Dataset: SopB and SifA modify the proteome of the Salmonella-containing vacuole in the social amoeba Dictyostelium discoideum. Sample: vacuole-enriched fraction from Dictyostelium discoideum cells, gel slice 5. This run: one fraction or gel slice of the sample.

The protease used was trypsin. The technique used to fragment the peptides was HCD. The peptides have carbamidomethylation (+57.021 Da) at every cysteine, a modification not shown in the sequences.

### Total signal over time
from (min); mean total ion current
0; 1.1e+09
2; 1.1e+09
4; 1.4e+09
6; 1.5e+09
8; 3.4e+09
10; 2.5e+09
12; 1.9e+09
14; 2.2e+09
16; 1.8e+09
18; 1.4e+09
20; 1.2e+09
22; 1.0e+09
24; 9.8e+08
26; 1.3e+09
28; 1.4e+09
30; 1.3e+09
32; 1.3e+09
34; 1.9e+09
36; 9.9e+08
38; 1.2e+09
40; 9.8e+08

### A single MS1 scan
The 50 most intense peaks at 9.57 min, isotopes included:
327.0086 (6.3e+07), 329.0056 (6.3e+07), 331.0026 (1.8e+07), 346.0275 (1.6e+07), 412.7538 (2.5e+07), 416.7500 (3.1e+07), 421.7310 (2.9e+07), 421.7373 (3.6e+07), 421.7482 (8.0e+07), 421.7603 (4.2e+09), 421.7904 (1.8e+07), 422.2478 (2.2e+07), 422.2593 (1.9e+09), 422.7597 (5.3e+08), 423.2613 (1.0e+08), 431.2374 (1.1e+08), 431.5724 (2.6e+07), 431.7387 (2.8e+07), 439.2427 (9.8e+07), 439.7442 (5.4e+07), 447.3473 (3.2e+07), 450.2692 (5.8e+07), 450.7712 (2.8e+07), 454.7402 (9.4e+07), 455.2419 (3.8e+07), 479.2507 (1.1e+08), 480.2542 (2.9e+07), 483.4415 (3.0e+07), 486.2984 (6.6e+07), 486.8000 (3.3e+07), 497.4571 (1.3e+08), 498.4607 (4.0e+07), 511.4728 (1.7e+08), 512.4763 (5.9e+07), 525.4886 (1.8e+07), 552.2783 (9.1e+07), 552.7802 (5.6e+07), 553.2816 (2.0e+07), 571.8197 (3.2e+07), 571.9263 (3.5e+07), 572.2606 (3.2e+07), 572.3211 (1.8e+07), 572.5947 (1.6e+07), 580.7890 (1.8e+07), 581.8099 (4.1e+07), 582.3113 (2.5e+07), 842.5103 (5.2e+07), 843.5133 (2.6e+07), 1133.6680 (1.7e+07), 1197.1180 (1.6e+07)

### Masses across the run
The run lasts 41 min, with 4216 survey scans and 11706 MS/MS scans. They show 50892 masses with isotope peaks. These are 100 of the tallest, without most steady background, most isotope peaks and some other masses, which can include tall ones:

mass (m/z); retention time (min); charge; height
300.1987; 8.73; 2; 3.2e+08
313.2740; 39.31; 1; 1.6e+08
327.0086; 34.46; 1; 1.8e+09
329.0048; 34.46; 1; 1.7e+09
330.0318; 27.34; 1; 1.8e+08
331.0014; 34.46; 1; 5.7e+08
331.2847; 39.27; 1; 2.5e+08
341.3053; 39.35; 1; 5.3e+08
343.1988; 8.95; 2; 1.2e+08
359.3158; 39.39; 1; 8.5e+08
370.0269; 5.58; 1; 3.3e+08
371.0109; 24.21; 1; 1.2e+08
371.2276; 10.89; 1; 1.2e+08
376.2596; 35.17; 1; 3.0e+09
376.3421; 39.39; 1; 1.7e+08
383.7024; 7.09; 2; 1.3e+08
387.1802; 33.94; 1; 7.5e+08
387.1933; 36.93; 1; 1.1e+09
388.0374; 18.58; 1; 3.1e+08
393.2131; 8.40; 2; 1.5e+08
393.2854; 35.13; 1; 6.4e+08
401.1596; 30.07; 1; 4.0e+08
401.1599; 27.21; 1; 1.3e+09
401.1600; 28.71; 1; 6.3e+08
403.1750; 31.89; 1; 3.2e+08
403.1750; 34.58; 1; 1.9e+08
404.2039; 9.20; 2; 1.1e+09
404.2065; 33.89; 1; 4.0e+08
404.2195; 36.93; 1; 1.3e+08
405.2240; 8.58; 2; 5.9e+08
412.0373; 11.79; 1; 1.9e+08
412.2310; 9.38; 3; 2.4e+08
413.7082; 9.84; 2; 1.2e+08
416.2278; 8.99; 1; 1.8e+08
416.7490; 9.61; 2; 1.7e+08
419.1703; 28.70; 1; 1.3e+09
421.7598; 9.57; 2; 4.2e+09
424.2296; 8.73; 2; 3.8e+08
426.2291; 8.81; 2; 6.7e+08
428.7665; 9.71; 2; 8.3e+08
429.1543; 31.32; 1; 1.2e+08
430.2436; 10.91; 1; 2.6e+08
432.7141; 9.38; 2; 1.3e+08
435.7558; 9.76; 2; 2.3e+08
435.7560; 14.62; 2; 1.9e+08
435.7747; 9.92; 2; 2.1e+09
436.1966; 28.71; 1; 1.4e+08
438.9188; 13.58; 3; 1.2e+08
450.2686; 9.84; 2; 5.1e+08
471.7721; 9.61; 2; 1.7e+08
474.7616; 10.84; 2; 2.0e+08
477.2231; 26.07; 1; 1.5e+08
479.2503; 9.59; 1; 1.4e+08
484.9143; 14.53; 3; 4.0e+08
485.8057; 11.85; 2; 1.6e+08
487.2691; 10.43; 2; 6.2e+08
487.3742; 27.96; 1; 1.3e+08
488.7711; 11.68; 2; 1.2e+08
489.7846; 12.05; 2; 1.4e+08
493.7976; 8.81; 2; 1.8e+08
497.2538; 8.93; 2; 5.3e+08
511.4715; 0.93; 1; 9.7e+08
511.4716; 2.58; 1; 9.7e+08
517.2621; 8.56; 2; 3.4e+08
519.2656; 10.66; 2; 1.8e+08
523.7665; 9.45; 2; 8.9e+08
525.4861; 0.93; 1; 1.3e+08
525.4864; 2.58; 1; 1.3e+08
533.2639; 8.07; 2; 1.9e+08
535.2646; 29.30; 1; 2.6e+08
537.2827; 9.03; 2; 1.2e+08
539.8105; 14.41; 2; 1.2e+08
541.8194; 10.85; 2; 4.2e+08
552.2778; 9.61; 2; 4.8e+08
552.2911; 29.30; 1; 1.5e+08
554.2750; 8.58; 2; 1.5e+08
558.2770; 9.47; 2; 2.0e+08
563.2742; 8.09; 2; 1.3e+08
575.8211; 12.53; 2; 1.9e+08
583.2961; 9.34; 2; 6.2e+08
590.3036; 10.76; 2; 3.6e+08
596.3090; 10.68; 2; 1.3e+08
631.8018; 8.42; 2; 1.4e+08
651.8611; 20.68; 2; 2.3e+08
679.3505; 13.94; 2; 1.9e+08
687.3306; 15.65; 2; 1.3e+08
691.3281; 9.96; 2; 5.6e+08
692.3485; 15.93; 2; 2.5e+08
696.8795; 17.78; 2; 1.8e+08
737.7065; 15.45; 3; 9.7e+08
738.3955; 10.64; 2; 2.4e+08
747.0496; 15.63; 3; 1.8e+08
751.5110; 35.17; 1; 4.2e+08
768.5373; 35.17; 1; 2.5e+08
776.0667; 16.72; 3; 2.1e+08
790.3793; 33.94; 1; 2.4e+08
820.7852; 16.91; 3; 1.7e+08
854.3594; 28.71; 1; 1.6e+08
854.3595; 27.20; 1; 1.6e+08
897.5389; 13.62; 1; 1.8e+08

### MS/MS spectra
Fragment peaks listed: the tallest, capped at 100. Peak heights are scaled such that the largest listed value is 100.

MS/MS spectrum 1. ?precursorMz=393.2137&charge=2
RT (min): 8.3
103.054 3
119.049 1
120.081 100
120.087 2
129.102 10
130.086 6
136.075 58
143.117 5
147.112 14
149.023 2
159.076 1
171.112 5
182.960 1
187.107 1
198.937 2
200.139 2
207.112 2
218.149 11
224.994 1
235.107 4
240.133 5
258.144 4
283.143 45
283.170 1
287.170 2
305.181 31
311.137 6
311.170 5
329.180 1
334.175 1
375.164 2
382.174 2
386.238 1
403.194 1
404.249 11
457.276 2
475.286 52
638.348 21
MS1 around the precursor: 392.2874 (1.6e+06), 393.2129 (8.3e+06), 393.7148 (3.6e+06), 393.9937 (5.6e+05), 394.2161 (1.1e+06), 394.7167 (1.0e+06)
Annotated peaks: 147.112 -> y_1+ +K, 218.149 -> y_2+ +A, 305.181 -> y_3+ +S, 404.249 -> y_4+ +V, 475.286 -> y_5+ +A, 638.348 -> y_6+ +Y, 311.137 -> b_2+ +FY, 382.174 -> b_3+ +A, 129.102 -> y_1-H2O+, 130.086 -> y_1-NH3+, 200.139 -> y_2-H2O+, 287.170 -> y_3-H2O+, 386.238 -> y_4-H2O+, 457.276 -> y_5-H2O+, 283.143 -> a_2+, 143.117 -> int(AV-CO), 159.076 -> int(SA), 171.112 -> int(AV), 187.107 -> int(VS), 207.112 -> int(YA-CO), 235.107 -> int(YA), 240.133 -> int(AVS-H2O), 258.144 -> int(AVS), 329.180 -> int(AVSA), 334.175 -> int(YAV), 120.081 -> F immonium, 136.075 -> Y immonium
Shortlist:
- FYAVSAK, probability 99%
From: Calreticulin (crtA, Q23858)

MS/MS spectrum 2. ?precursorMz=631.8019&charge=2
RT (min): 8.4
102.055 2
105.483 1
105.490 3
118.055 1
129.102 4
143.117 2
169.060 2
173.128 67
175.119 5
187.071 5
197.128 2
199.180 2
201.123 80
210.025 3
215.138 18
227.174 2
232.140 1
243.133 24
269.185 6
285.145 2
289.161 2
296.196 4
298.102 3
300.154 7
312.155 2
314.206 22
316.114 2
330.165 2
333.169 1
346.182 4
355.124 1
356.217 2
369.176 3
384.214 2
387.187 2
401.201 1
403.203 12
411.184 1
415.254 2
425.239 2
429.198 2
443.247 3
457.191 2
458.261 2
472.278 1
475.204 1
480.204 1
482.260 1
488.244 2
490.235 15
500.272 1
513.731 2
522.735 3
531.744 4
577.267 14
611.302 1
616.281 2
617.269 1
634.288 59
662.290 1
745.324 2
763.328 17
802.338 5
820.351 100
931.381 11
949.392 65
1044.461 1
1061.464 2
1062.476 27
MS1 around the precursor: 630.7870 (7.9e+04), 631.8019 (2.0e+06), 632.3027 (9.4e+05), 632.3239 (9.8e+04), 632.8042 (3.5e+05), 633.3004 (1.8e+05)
Annotated peaks: 175.119 -> y_1+ +R, 232.140 -> y_2+ +G, 289.161 -> y_3+ +G, 346.182 -> y_4+ +G, 403.203 -> y_5+ +G, 490.235 -> y_6+ +S, 577.267 -> y_7+ +S, 634.288 -> y_8+ +G, 763.328 -> y_9+ +E, 820.351 -> y_10+ +G, 949.392 -> y_11+ +E, 475.204 -> y_11++, 1062.476 -> y_12+ +L, 531.744 -> y_12++, 201.123 -> b_2+ +SL, 314.206 -> b_3+ +L, 443.247 -> b_4+ +E, 500.272 -> b_5+ +G, 616.281 -> y_8-H2O+, 745.324 -> y_9-H2O+, 802.338 -> y_10-H2O+, 931.381 -> y_11-H2O+, 1044.461 -> y_12-H2O+, 522.735 -> y_12-H2O++, 296.196 -> b_3-H2O+, 425.239 -> b_4-H2O+, 482.260 -> b_5-H2O+, 611.302 -> b_6-H2O+, 173.128 -> a_2+, 415.254 -> a_4+, 472.278 -> a_5+, 169.060 -> int(EG-H2O), 187.071 -> int(EG), 199.180 -> int(LL-CO), 215.138 -> int(LE-CO), 227.174 -> int(LL), 243.133 -> int(LE), 298.102 -> int(EGE-H2O), 300.154 -> int(LEG), 316.114 -> int(EGE), 356.217 -> int(LLE), 429.198 -> int(LEGE), 102.055 -> E immonium
Shortlist:
- SLLEGEGSSGGGGR, probability 99%
From: Keratin, type I cytoskeletal 10 (KRT10, P13645, Homo sapiens) (or a close relative), a common contaminant

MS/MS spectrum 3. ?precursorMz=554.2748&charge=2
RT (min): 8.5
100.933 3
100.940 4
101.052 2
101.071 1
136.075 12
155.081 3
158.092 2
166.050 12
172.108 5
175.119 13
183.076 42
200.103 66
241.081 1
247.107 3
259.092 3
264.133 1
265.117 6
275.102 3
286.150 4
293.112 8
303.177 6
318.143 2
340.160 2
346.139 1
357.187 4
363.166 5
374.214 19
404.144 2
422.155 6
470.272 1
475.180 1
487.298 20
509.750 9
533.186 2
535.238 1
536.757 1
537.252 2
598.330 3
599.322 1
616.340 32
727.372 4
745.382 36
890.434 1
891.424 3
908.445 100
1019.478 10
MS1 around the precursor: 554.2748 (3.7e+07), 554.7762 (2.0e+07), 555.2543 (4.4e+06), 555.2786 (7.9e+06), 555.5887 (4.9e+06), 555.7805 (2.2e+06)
Annotated peaks: 175.119 -> y_1+ +R, 303.177 -> y_2+ +Q, 374.214 -> y_3+ +A, 487.298 -> y_4+ +I, 616.340 -> y_5+ +E, 745.382 -> y_6+ +E, 908.445 -> y_7+ +Y, 200.103 -> b_2+ +AQ, 363.166 -> b_3+ +Y, 158.092 -> y_1-NH3+, 286.150 -> y_2-NH3+, 357.187 -> y_3-NH3+, 470.272 -> y_4-NH3+, 598.330 -> y_5-H2O+, 727.372 -> y_6-H2O+, 890.434 -> y_7-H2O+, 891.424 -> y_7-NH3+, 1019.478 -> y_8-NH3+, 509.750 -> y_8-H2O++, 183.076 -> b_2-NH3+, 346.139 -> b_3-NH3+, 475.180 -> b_4-NH3+, 172.108 -> a_2+, 241.081 -> int(EE-H2O), 259.092 -> int(EE), 265.117 -> int(YE-CO), 275.102 -> int(YE-H2O), 293.112 -> int(YE), 404.144 -> int(YEE-H2O), 422.155 -> int(YEE), 535.238 -> int(YEEI), 101.071 -> Q immonium, 136.075 -> Y immonium
Shortlist:
- AQYEEIAQR, probability 99%
From: Keratin, type II cytoskeletal 2 epidermal (KRT2, P35908, Homo sapiens) (or a close relative), a common contaminant

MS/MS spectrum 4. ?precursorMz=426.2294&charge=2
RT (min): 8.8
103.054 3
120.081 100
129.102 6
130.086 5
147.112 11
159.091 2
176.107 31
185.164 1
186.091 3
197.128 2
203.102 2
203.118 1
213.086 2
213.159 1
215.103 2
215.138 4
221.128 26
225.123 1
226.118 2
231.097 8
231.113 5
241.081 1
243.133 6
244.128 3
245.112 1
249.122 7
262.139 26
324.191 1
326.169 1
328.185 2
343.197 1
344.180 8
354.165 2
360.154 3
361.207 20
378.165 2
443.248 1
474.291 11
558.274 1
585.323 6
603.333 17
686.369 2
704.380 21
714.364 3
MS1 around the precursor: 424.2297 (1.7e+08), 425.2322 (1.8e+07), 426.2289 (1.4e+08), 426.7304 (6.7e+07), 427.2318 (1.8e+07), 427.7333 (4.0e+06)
Annotated peaks: 147.112 -> y_1+ +K, 262.139 -> y_2+ +D, 361.207 -> y_3+ +V, 474.291 -> y_4+ +I, 603.333 -> y_5+ +E, 704.380 -> y_6+ +T, 249.122 -> b_2+ +FT, 378.165 -> b_3+ +E, 129.102 -> y_1-H2O+, 130.086 -> y_1-NH3+, 244.128 -> y_2-H2O+, 245.112 -> y_2-NH3+, 343.197 -> y_3-H2O+, 344.180 -> y_3-NH3+, 585.323 -> y_5-H2O+, 686.369 -> y_6-H2O+, 231.113 -> b_2-H2O+, 360.154 -> b_3-H2O+, 221.128 -> a_2+, 185.164 -> int(IV-CO), 203.102 -> int(TE-CO), 213.086 -> int(TE-H2O), 213.159 -> int(IV), 215.103 -> int(VD), 215.138 -> int(EI-CO), 225.123 -> int(EI-H2O), 231.097 -> int(TE), 243.133 -> int(EI), 328.185 -> int(IVD), 443.248 -> int(TEIV), 120.081 -> F immonium
Shortlist:
- FTEIVDK, probability 99%
From: Elongation factor 1-alpha (eef1a1, P0CT31)

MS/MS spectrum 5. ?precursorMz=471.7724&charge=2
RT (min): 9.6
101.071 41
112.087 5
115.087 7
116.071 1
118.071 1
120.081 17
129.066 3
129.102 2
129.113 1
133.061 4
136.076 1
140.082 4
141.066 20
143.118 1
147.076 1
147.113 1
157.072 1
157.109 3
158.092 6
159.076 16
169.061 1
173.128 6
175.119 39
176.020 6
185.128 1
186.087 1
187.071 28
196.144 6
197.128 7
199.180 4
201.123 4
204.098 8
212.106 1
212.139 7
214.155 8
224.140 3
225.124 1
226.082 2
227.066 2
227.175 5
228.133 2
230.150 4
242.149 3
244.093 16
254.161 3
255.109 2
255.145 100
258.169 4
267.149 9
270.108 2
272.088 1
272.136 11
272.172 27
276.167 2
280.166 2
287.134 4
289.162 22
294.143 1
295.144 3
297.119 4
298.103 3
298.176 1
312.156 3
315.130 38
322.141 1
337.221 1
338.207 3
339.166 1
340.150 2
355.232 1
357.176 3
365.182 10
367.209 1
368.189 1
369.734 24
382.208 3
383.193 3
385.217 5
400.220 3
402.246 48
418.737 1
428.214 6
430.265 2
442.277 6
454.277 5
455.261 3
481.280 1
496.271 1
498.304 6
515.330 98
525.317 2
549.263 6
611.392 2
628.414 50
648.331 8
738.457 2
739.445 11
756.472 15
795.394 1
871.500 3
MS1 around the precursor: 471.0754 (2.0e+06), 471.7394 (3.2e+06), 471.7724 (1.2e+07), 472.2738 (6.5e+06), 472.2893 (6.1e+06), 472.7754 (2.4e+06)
Annotated peaks: 175.119 -> y_1+ +R, 289.162 -> y_2+ +N, 402.246 -> y_3+ +L, 515.330 -> y_4+ +L, 258.169 -> y_4++, 628.414 -> y_5+ +I, 756.472 -> y_6+ +Q, 871.500 -> y_7+ +D, 187.071 -> b_2+ +AD, 315.130 -> b_3+ +Q, 428.214 -> b_4+ +I, 157.109 -> y_1-H2O+, 158.092 -> y_1-NH3+, 272.136 -> y_2-NH3+, 385.217 -> y_3-NH3+, 498.304 -> y_4-NH3+, 611.392 -> y_5-NH3+, 739.445 -> y_6-NH3+, 169.061 -> b_2-H2O+, 297.119 -> b_3-H2O+, 298.103 -> b_3-NH3+, 159.076 -> a_2+, 287.134 -> a_3+, 400.220 -> a_4+, 199.180 -> int(IL-CO), 214.155 -> int(QI-CO), 227.175 -> int(IL), 228.133 -> int(LN), 242.149 -> int(QI), 244.093 -> int(DQ), 355.232 -> int(QIL), 357.176 -> int(DQI), 101.071 -> Q immonium, 112.087 -> R-NH3 immonium, 129.113 -> R immonium
Shortlist:
- ADQILLNR, probability 99%
From: Glutamate dehydrogenase, mitochondrial (gluD, Q54KB7)

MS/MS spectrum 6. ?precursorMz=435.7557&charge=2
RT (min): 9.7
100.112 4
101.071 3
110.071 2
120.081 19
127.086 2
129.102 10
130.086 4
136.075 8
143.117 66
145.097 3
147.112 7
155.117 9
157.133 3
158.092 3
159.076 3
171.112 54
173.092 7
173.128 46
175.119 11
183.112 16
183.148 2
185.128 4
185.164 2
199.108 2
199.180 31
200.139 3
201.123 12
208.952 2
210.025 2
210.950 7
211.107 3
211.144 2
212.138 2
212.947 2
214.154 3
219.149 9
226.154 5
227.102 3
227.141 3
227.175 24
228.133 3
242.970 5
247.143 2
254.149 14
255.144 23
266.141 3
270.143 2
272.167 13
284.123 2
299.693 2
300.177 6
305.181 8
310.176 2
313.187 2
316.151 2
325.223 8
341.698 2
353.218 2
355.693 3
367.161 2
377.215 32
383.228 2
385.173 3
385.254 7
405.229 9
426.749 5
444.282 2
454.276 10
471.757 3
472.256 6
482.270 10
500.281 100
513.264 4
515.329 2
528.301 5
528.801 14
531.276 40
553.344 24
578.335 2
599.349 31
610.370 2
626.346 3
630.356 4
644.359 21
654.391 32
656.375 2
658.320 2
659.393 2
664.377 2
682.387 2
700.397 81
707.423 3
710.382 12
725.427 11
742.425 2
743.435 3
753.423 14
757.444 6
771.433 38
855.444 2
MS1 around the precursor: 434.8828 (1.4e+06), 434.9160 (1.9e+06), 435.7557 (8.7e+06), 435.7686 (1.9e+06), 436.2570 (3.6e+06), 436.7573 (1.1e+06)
Annotated peaks: 175.119 -> y_1+ +R, 385.254 -> y_3+ +LP, 500.281 -> y_4+ +S(fo), 300.177 -> y_5++ +V, 700.397 -> y_6+ +T, 771.433 -> y_7+ +A, 171.112 -> b_2+ +VA, 158.092 -> y_1-NH3+, 255.144 -> y_2-NH3+, 482.270 -> y_4-H2O+, 682.387 -> y_6-H2O+, 341.698 -> y_6-H2O++, 753.423 -> y_7-H2O+, 377.215 -> y_7-H2O++, 254.149 -> b_3-H2O+, 353.218 -> b_4-H2O+, 143.117 -> a_2+, 426.749 -> precursor-H2O++, 145.097 -> int(AT-CO), 173.092 -> int(AT), 173.128 -> int(TV-CO), 183.112 -> int(TV-H2O), 183.148 -> int(LP-CO), 201.123 -> int(TV), 211.144 -> int(LP), 316.151 -> int(TVS(fo))
Shortlist:
- VATVS(fo)LPR, probability 90%
From: Trypsin (P00761, Sus scrofa), a common contaminant

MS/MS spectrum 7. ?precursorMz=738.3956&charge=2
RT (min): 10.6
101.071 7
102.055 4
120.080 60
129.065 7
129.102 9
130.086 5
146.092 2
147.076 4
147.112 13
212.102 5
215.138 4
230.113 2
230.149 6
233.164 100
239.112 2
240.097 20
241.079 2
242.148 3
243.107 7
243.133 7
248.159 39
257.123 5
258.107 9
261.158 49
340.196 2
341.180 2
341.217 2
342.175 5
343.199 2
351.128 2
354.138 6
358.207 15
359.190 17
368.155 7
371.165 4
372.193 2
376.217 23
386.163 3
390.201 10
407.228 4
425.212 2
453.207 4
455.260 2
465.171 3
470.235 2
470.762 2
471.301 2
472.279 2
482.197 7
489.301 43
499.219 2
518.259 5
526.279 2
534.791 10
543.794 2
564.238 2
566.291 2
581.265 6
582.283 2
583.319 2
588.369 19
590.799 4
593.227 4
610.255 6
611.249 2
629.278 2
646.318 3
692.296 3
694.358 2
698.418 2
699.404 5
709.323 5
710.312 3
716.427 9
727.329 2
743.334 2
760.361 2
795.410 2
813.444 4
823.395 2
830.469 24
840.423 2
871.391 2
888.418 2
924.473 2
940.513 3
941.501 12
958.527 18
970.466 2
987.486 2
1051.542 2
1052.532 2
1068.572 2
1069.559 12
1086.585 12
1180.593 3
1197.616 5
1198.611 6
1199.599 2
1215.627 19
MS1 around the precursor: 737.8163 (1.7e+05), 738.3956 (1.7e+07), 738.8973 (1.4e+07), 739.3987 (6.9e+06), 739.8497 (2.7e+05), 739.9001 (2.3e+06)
Annotated peaks: 147.112 -> y_1+ +K, 248.159 -> y_2+ +T, 376.217 -> y_3+ +Q, 489.301 -> y_4+ +L, 588.369 -> y_5+ +V, 716.427 -> y_6+ +Q, 830.469 -> y_7+ +N, 958.527 -> y_8+ +Q, 1086.585 -> y_9+ +Q, 543.794 -> y_9++, 1215.627 -> y_10+ +E, 261.158 -> b_2+ +FL, 390.201 -> b_3+ +E, 518.259 -> b_4+ +Q, 646.318 -> b_5+ +Q, 760.361 -> b_6+ +N, 888.418 -> b_7+ +Q, 987.486 -> b_8+ +V, 129.102 -> y_1-H2O+, 130.086 -> y_1-NH3+, 230.149 -> y_2-H2O+, 358.207 -> y_3-H2O+, 359.190 -> y_3-NH3+, 472.279 -> y_4-NH3+, 698.418 -> y_6-H2O+, 699.404 -> y_6-NH3+, 813.444 -> y_7-NH3+, 407.228 -> y_7-NH3++, 940.513 -> y_8-H2O+, 941.501 -> y_8-NH3+, 470.762 -> y_8-H2O++, 1068.572 -> y_9-H2O+, 1069.559 -> y_9-NH3+, 534.791 -> y_9-H2O++, 1197.616 -> y_10-H2O+, 1198.611 -> y_10-NH3+, 372.193 -> b_3-H2O+, 743.334 -> b_6-NH3+, 871.391 -> b_7-NH3+, 970.466 -> b_8-NH3+, 233.164 -> a_2+, 212.102 -> int(QT-H2O), 215.138 -> int(LE-CO), 230.113 -> int(QT), 240.097 -> int(EQ-H2O), 242.148 -> int(LQ), 243.107 -> int(QN), 243.133 -> int(LE), 257.123 -> int(QQ), 258.107 -> int(EQ), 341.217 -> int(QVL), 342.175 -> int(NQV), 343.199 -> int(LQT), 368.155 -> int(EQQ-H2O), 371.165 -> int(QQN), 386.163 -> int(EQQ), 455.260 -> int(NQVL), 470.235 -> int(QNQV), 101.071 -> Q immonium, 102.055 -> E immonium, 120.080 -> F immonium
Shortlist:
- FLEQQNQVLQTK, probability 99%
From: Keratin, type II cytoskeletal 1 (KRT1, P04264, Homo sapiens) (or a close relative), a common contaminant

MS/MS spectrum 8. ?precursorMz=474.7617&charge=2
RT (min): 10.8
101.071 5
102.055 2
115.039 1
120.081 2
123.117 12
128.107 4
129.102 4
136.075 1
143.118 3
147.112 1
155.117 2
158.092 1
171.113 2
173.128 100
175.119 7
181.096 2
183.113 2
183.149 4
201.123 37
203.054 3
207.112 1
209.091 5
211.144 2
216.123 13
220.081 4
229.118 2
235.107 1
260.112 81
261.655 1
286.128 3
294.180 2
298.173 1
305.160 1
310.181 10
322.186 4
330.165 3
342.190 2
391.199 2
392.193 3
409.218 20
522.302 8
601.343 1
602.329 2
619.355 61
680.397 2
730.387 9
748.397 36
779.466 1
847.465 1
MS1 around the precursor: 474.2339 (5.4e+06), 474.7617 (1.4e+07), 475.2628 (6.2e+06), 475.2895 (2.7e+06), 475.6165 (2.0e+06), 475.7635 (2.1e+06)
Annotated peaks: 175.119 -> y_1+ +R, 322.186 -> y_2+ +F, 409.218 -> y_3+ +S, 522.302 -> y_4+ +I, 261.655 -> y_4++, 619.355 -> y_5+ +P, 310.181 -> y_5++, 748.397 -> y_6+ +E, 847.465 -> y_7+ +V, 201.123 -> b_2+ +TV, 330.165 -> b_3+ +E, 158.092 -> y_1-NH3+, 305.160 -> y_2-NH3+, 392.193 -> y_3-NH3+, 601.343 -> y_5-H2O+, 602.329 -> y_5-NH3+, 730.387 -> y_6-H2O+, 183.113 -> b_2-H2O+, 173.128 -> a_2+, 183.149 -> int(PI-CO), 207.112 -> int(SF-CO), 211.144 -> int(PI), 229.118 -> int(VE), 235.107 -> int(SF), 298.173 -> int(PIS), 102.055 -> E immonium, 120.081 -> F immonium
Shortlist:
- TVEPISFR, probability 99%
From: Coronin-A (corA, P27133)

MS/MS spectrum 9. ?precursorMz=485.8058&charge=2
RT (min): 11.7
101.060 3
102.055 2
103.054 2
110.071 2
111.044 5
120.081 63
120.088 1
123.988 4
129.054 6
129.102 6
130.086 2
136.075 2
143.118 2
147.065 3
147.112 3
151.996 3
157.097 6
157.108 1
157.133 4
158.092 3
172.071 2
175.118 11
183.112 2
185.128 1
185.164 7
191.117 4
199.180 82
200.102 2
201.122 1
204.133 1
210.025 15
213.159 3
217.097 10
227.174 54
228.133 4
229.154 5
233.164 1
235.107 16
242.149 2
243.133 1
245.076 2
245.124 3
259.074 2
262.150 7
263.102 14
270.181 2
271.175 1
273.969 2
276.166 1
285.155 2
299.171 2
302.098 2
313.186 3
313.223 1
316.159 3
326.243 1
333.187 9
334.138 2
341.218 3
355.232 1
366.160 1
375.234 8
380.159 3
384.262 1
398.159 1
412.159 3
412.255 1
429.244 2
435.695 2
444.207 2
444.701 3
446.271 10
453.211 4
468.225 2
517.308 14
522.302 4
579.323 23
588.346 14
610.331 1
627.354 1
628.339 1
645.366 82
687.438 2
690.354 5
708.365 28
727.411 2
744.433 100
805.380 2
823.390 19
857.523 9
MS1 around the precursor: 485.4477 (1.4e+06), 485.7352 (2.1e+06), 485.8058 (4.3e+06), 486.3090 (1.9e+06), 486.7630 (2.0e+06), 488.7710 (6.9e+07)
Annotated peaks: 175.118 -> y_1+ +R, 276.166 -> y_2+ +T, 333.187 -> y_3+ +G, 446.271 -> y_4+ +L, 517.308 -> y_5+ +A, 588.346 -> y_6+ +A, 645.366 -> y_7+ +G, 744.433 -> y_8+ +V, 857.523 -> y_9+ +L, 227.174 -> b_2+ +LL, 326.243 -> b_3+ +V, 157.108 -> y_1-H2O+, 158.092 -> y_1-NH3+, 316.159 -> y_3-NH3+, 429.244 -> y_4-NH3+, 627.354 -> y_7-H2O+, 628.339 -> y_7-NH3+, 727.411 -> y_8-NH3+, 199.180 -> a_2+, 129.102 -> int(VG-CO), 157.097 -> int(VG), 157.133 -> int(AL-CO), 185.128 -> int(AL), 185.164 -> int(LV-CO), 200.102 -> int(GAA), 213.159 -> int(LV), 228.133 -> int(VGA), 242.149 -> int(ALG), 270.181 -> int(LVG), 299.171 -> int(VGAA), 313.186 -> int(GAAL), 341.218 -> int(LVGA)
Shortlist:
- LLVGAALGTR, probability 99%
From: Inosine-5'-monophosphate dehydrogenase (impdh, Q54QQ0)

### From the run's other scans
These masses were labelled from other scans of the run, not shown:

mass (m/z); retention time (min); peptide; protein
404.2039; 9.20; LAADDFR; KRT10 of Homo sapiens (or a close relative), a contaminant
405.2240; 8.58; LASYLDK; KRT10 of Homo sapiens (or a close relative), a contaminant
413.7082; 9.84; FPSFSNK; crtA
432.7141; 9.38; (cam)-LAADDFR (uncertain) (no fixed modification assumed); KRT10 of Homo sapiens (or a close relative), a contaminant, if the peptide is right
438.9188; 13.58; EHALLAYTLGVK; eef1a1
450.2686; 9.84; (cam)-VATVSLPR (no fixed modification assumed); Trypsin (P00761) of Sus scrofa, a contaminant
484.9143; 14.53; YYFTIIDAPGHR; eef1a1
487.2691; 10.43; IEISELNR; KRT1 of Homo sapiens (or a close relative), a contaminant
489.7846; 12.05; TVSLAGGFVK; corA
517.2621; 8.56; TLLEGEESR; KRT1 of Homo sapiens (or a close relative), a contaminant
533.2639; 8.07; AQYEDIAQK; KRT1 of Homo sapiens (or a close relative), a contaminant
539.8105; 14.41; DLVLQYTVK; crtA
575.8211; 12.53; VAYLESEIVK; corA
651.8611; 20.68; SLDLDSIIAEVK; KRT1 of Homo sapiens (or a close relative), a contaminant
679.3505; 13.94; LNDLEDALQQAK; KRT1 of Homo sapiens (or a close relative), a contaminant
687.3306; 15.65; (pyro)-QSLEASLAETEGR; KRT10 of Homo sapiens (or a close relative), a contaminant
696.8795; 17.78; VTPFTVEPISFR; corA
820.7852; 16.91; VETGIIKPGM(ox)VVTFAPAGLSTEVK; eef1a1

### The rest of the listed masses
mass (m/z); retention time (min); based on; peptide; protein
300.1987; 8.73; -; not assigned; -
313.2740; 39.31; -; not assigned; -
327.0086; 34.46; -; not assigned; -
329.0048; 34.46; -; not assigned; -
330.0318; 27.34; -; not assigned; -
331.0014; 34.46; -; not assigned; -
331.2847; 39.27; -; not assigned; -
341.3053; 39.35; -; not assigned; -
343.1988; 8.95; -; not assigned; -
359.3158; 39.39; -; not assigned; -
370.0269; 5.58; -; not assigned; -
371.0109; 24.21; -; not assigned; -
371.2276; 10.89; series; likely a PEG-type polymer or detergent, in a series 44.026 Da apart in neutral mass; -
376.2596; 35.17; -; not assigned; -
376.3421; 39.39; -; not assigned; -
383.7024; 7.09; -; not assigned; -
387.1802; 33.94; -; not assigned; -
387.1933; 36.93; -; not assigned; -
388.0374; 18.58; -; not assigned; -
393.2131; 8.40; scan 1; FYAVSAK; crtA
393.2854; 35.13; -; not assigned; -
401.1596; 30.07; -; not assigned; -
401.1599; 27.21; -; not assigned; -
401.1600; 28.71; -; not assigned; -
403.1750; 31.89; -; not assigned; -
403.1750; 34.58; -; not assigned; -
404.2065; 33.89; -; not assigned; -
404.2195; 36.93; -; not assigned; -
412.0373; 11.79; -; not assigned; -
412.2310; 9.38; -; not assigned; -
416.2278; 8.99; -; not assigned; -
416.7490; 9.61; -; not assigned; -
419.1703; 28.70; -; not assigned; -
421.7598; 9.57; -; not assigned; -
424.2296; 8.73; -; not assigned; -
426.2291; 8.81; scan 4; FTEIVDK; eef1a1
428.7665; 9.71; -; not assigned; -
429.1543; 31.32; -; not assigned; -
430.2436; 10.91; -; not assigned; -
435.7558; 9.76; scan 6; VATVS(fo)LPR; Trypsin (P00761) of Sus scrofa, a contaminant
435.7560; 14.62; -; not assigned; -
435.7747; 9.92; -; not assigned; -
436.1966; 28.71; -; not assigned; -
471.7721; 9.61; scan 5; ADQILLNR; gluD
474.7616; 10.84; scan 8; TVEPISFR; corA
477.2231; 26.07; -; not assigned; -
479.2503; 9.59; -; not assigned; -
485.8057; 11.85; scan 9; LLVGAALGTR; impdh
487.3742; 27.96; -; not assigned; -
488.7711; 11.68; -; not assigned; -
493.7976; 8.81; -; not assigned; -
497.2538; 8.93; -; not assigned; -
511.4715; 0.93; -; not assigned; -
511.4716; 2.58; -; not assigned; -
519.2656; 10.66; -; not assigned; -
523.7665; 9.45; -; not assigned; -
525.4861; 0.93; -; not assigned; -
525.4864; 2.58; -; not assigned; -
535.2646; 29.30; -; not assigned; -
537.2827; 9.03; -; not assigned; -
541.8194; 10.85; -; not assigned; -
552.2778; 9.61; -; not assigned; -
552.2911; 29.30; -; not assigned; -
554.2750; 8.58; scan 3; AQYEEIAQR; KRT2 of Homo sapiens (or a close relative), a contaminant
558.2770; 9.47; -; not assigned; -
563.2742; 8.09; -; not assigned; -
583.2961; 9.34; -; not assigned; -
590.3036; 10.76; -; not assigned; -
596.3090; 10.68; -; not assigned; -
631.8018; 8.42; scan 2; SLLEGEGSSGGGGR; KRT10 of Homo sapiens (or a close relative), a contaminant
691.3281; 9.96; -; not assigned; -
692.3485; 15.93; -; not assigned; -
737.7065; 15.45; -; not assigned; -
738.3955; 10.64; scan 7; FLEQQNQVLQTK; KRT1 of Homo sapiens (or a close relative), a contaminant
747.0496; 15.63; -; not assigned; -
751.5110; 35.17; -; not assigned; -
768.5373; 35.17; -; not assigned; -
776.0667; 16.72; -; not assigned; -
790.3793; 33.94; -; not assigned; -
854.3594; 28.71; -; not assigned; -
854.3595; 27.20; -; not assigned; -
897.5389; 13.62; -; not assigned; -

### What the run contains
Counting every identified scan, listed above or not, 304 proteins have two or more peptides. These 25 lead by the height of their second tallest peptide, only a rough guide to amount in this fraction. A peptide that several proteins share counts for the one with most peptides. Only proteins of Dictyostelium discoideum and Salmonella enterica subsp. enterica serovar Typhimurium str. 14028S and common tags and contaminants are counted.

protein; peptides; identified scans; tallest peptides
Elongation factor 1-alpha (eef1a1, P0CT31); 38; 85; 2.5e+09 1.6e+09 6.7e+08
Keratin, type I cytoskeletal 10 (KRT10, P13645, Homo sapiens), a common contaminant; 42; 103; 1.1e+09 1.1e+09 7.2e+08
Trypsin (P00761, Sus scrofa), a common contaminant; 18; 33; 9.5e+08 5.1e+08 1.0e+08
Keratin, type II cytoskeletal 1 (KRT1, P04264, Homo sapiens), a common contaminant; 41; 114; 6.2e+08 3.4e+08 2.6e+08
Coronin-A (corA, P27133); 26; 61; 2.0e+08 1.9e+08 1.8e+08
Calreticulin (crtA, Q23858); 22; 55; 1.5e+08 1.2e+08 1.2e+08
Keratin, type II cytoskeletal 2 epidermal (KRT2, P35908, Homo sapiens), a common contaminant; 31; 68; 1.5e+08 1.1e+08 9.2e+07
Inosine-5'-monophosphate dehydrogenase (impdh, Q54QQ0); 26; 56; 1.6e+08 9.5e+07 8.2e+07
Glutamate dehydrogenase, mitochondrial (gluD, Q54KB7); 26; 56; 1.7e+08 7.6e+07 7.2e+07
Keratin, type I cytoskeletal 9 (KRT9, P35527, Homo sapiens), a common contaminant; 23; 46; 1.4e+08 6.7e+07 6.6e+07
ATP synthase subunit alpha, mitochondrial (atp1, Q9XPJ9); 20; 43; 1.1e+08 6.5e+07 5.3e+07
4-aminobutyrate aminotransferase (gabT, Q55FI1); 23; 41; 7.2e+07 6.5e+07 3.0e+07
Major vault protein alpha (mvpA, P34118); 36; 55; 7.9e+07 6.3e+07 6.1e+07
Peptidase S53 domain-containing protein (DDB_G0290333, Q54G77); 9; 13; 9.8e+07 5.2e+07 1.7e+07
Major vault protein beta (mvpB, P54659); 32; 49; 5.8e+07 5.1e+07 4.6e+07
Conditioned medium factor receptor 1 (cmfB, Q9U641); 17; 35; 5.7e+07 5.1e+07 3.5e+07
Probable methylmalonate-semialdehyde/malonate-semialdehyde dehydrogenase [acylating], mitochondrial (mmsdh, Q54I10); 14; 27; 9.5e+07 5.1e+07 3.5e+07
Mitochondrial-processing peptidase subunit alpha-2 (mppA2, Q54F93); 20; 33; 7.8e+07 5.0e+07 4.7e+07
60 kDa heat shock protein, mitochondrial (hspA, Q54J97); 25; 40; 6.3e+07 4.8e+07 2.2e+07
Protein disulfide-isomerase 2 (pdi2, Q54EN4); 28; 54; 5.7e+07 4.6e+07 4.0e+07
Mitochondrial-processing peptidase subunit beta (mppB, Q4W6B5); 19; 38; 5.8e+07 4.5e+07 3.9e+07
Catalase-A (catA, O77229); 15; 19; 5.0e+07 4.4e+07 2.5e+07
Keratin, type II cytoskeletal 5 (KRT5, P13647, Homo sapiens), a common contaminant; 11; 15; 6.0e+07 4.3e+07 3.6e+07
Keratin, type I cytoskeletal 14 (KRT14, P02533, Homo sapiens), a common contaminant; 13; 16; 4.4e+07 3.9e+07 1.4e+07
Glucose-6-phosphate 1-dehydrogenase (g6pd-1, Q557D2); 22; 32; 4.4e+07 3.8e+07 2.9e+07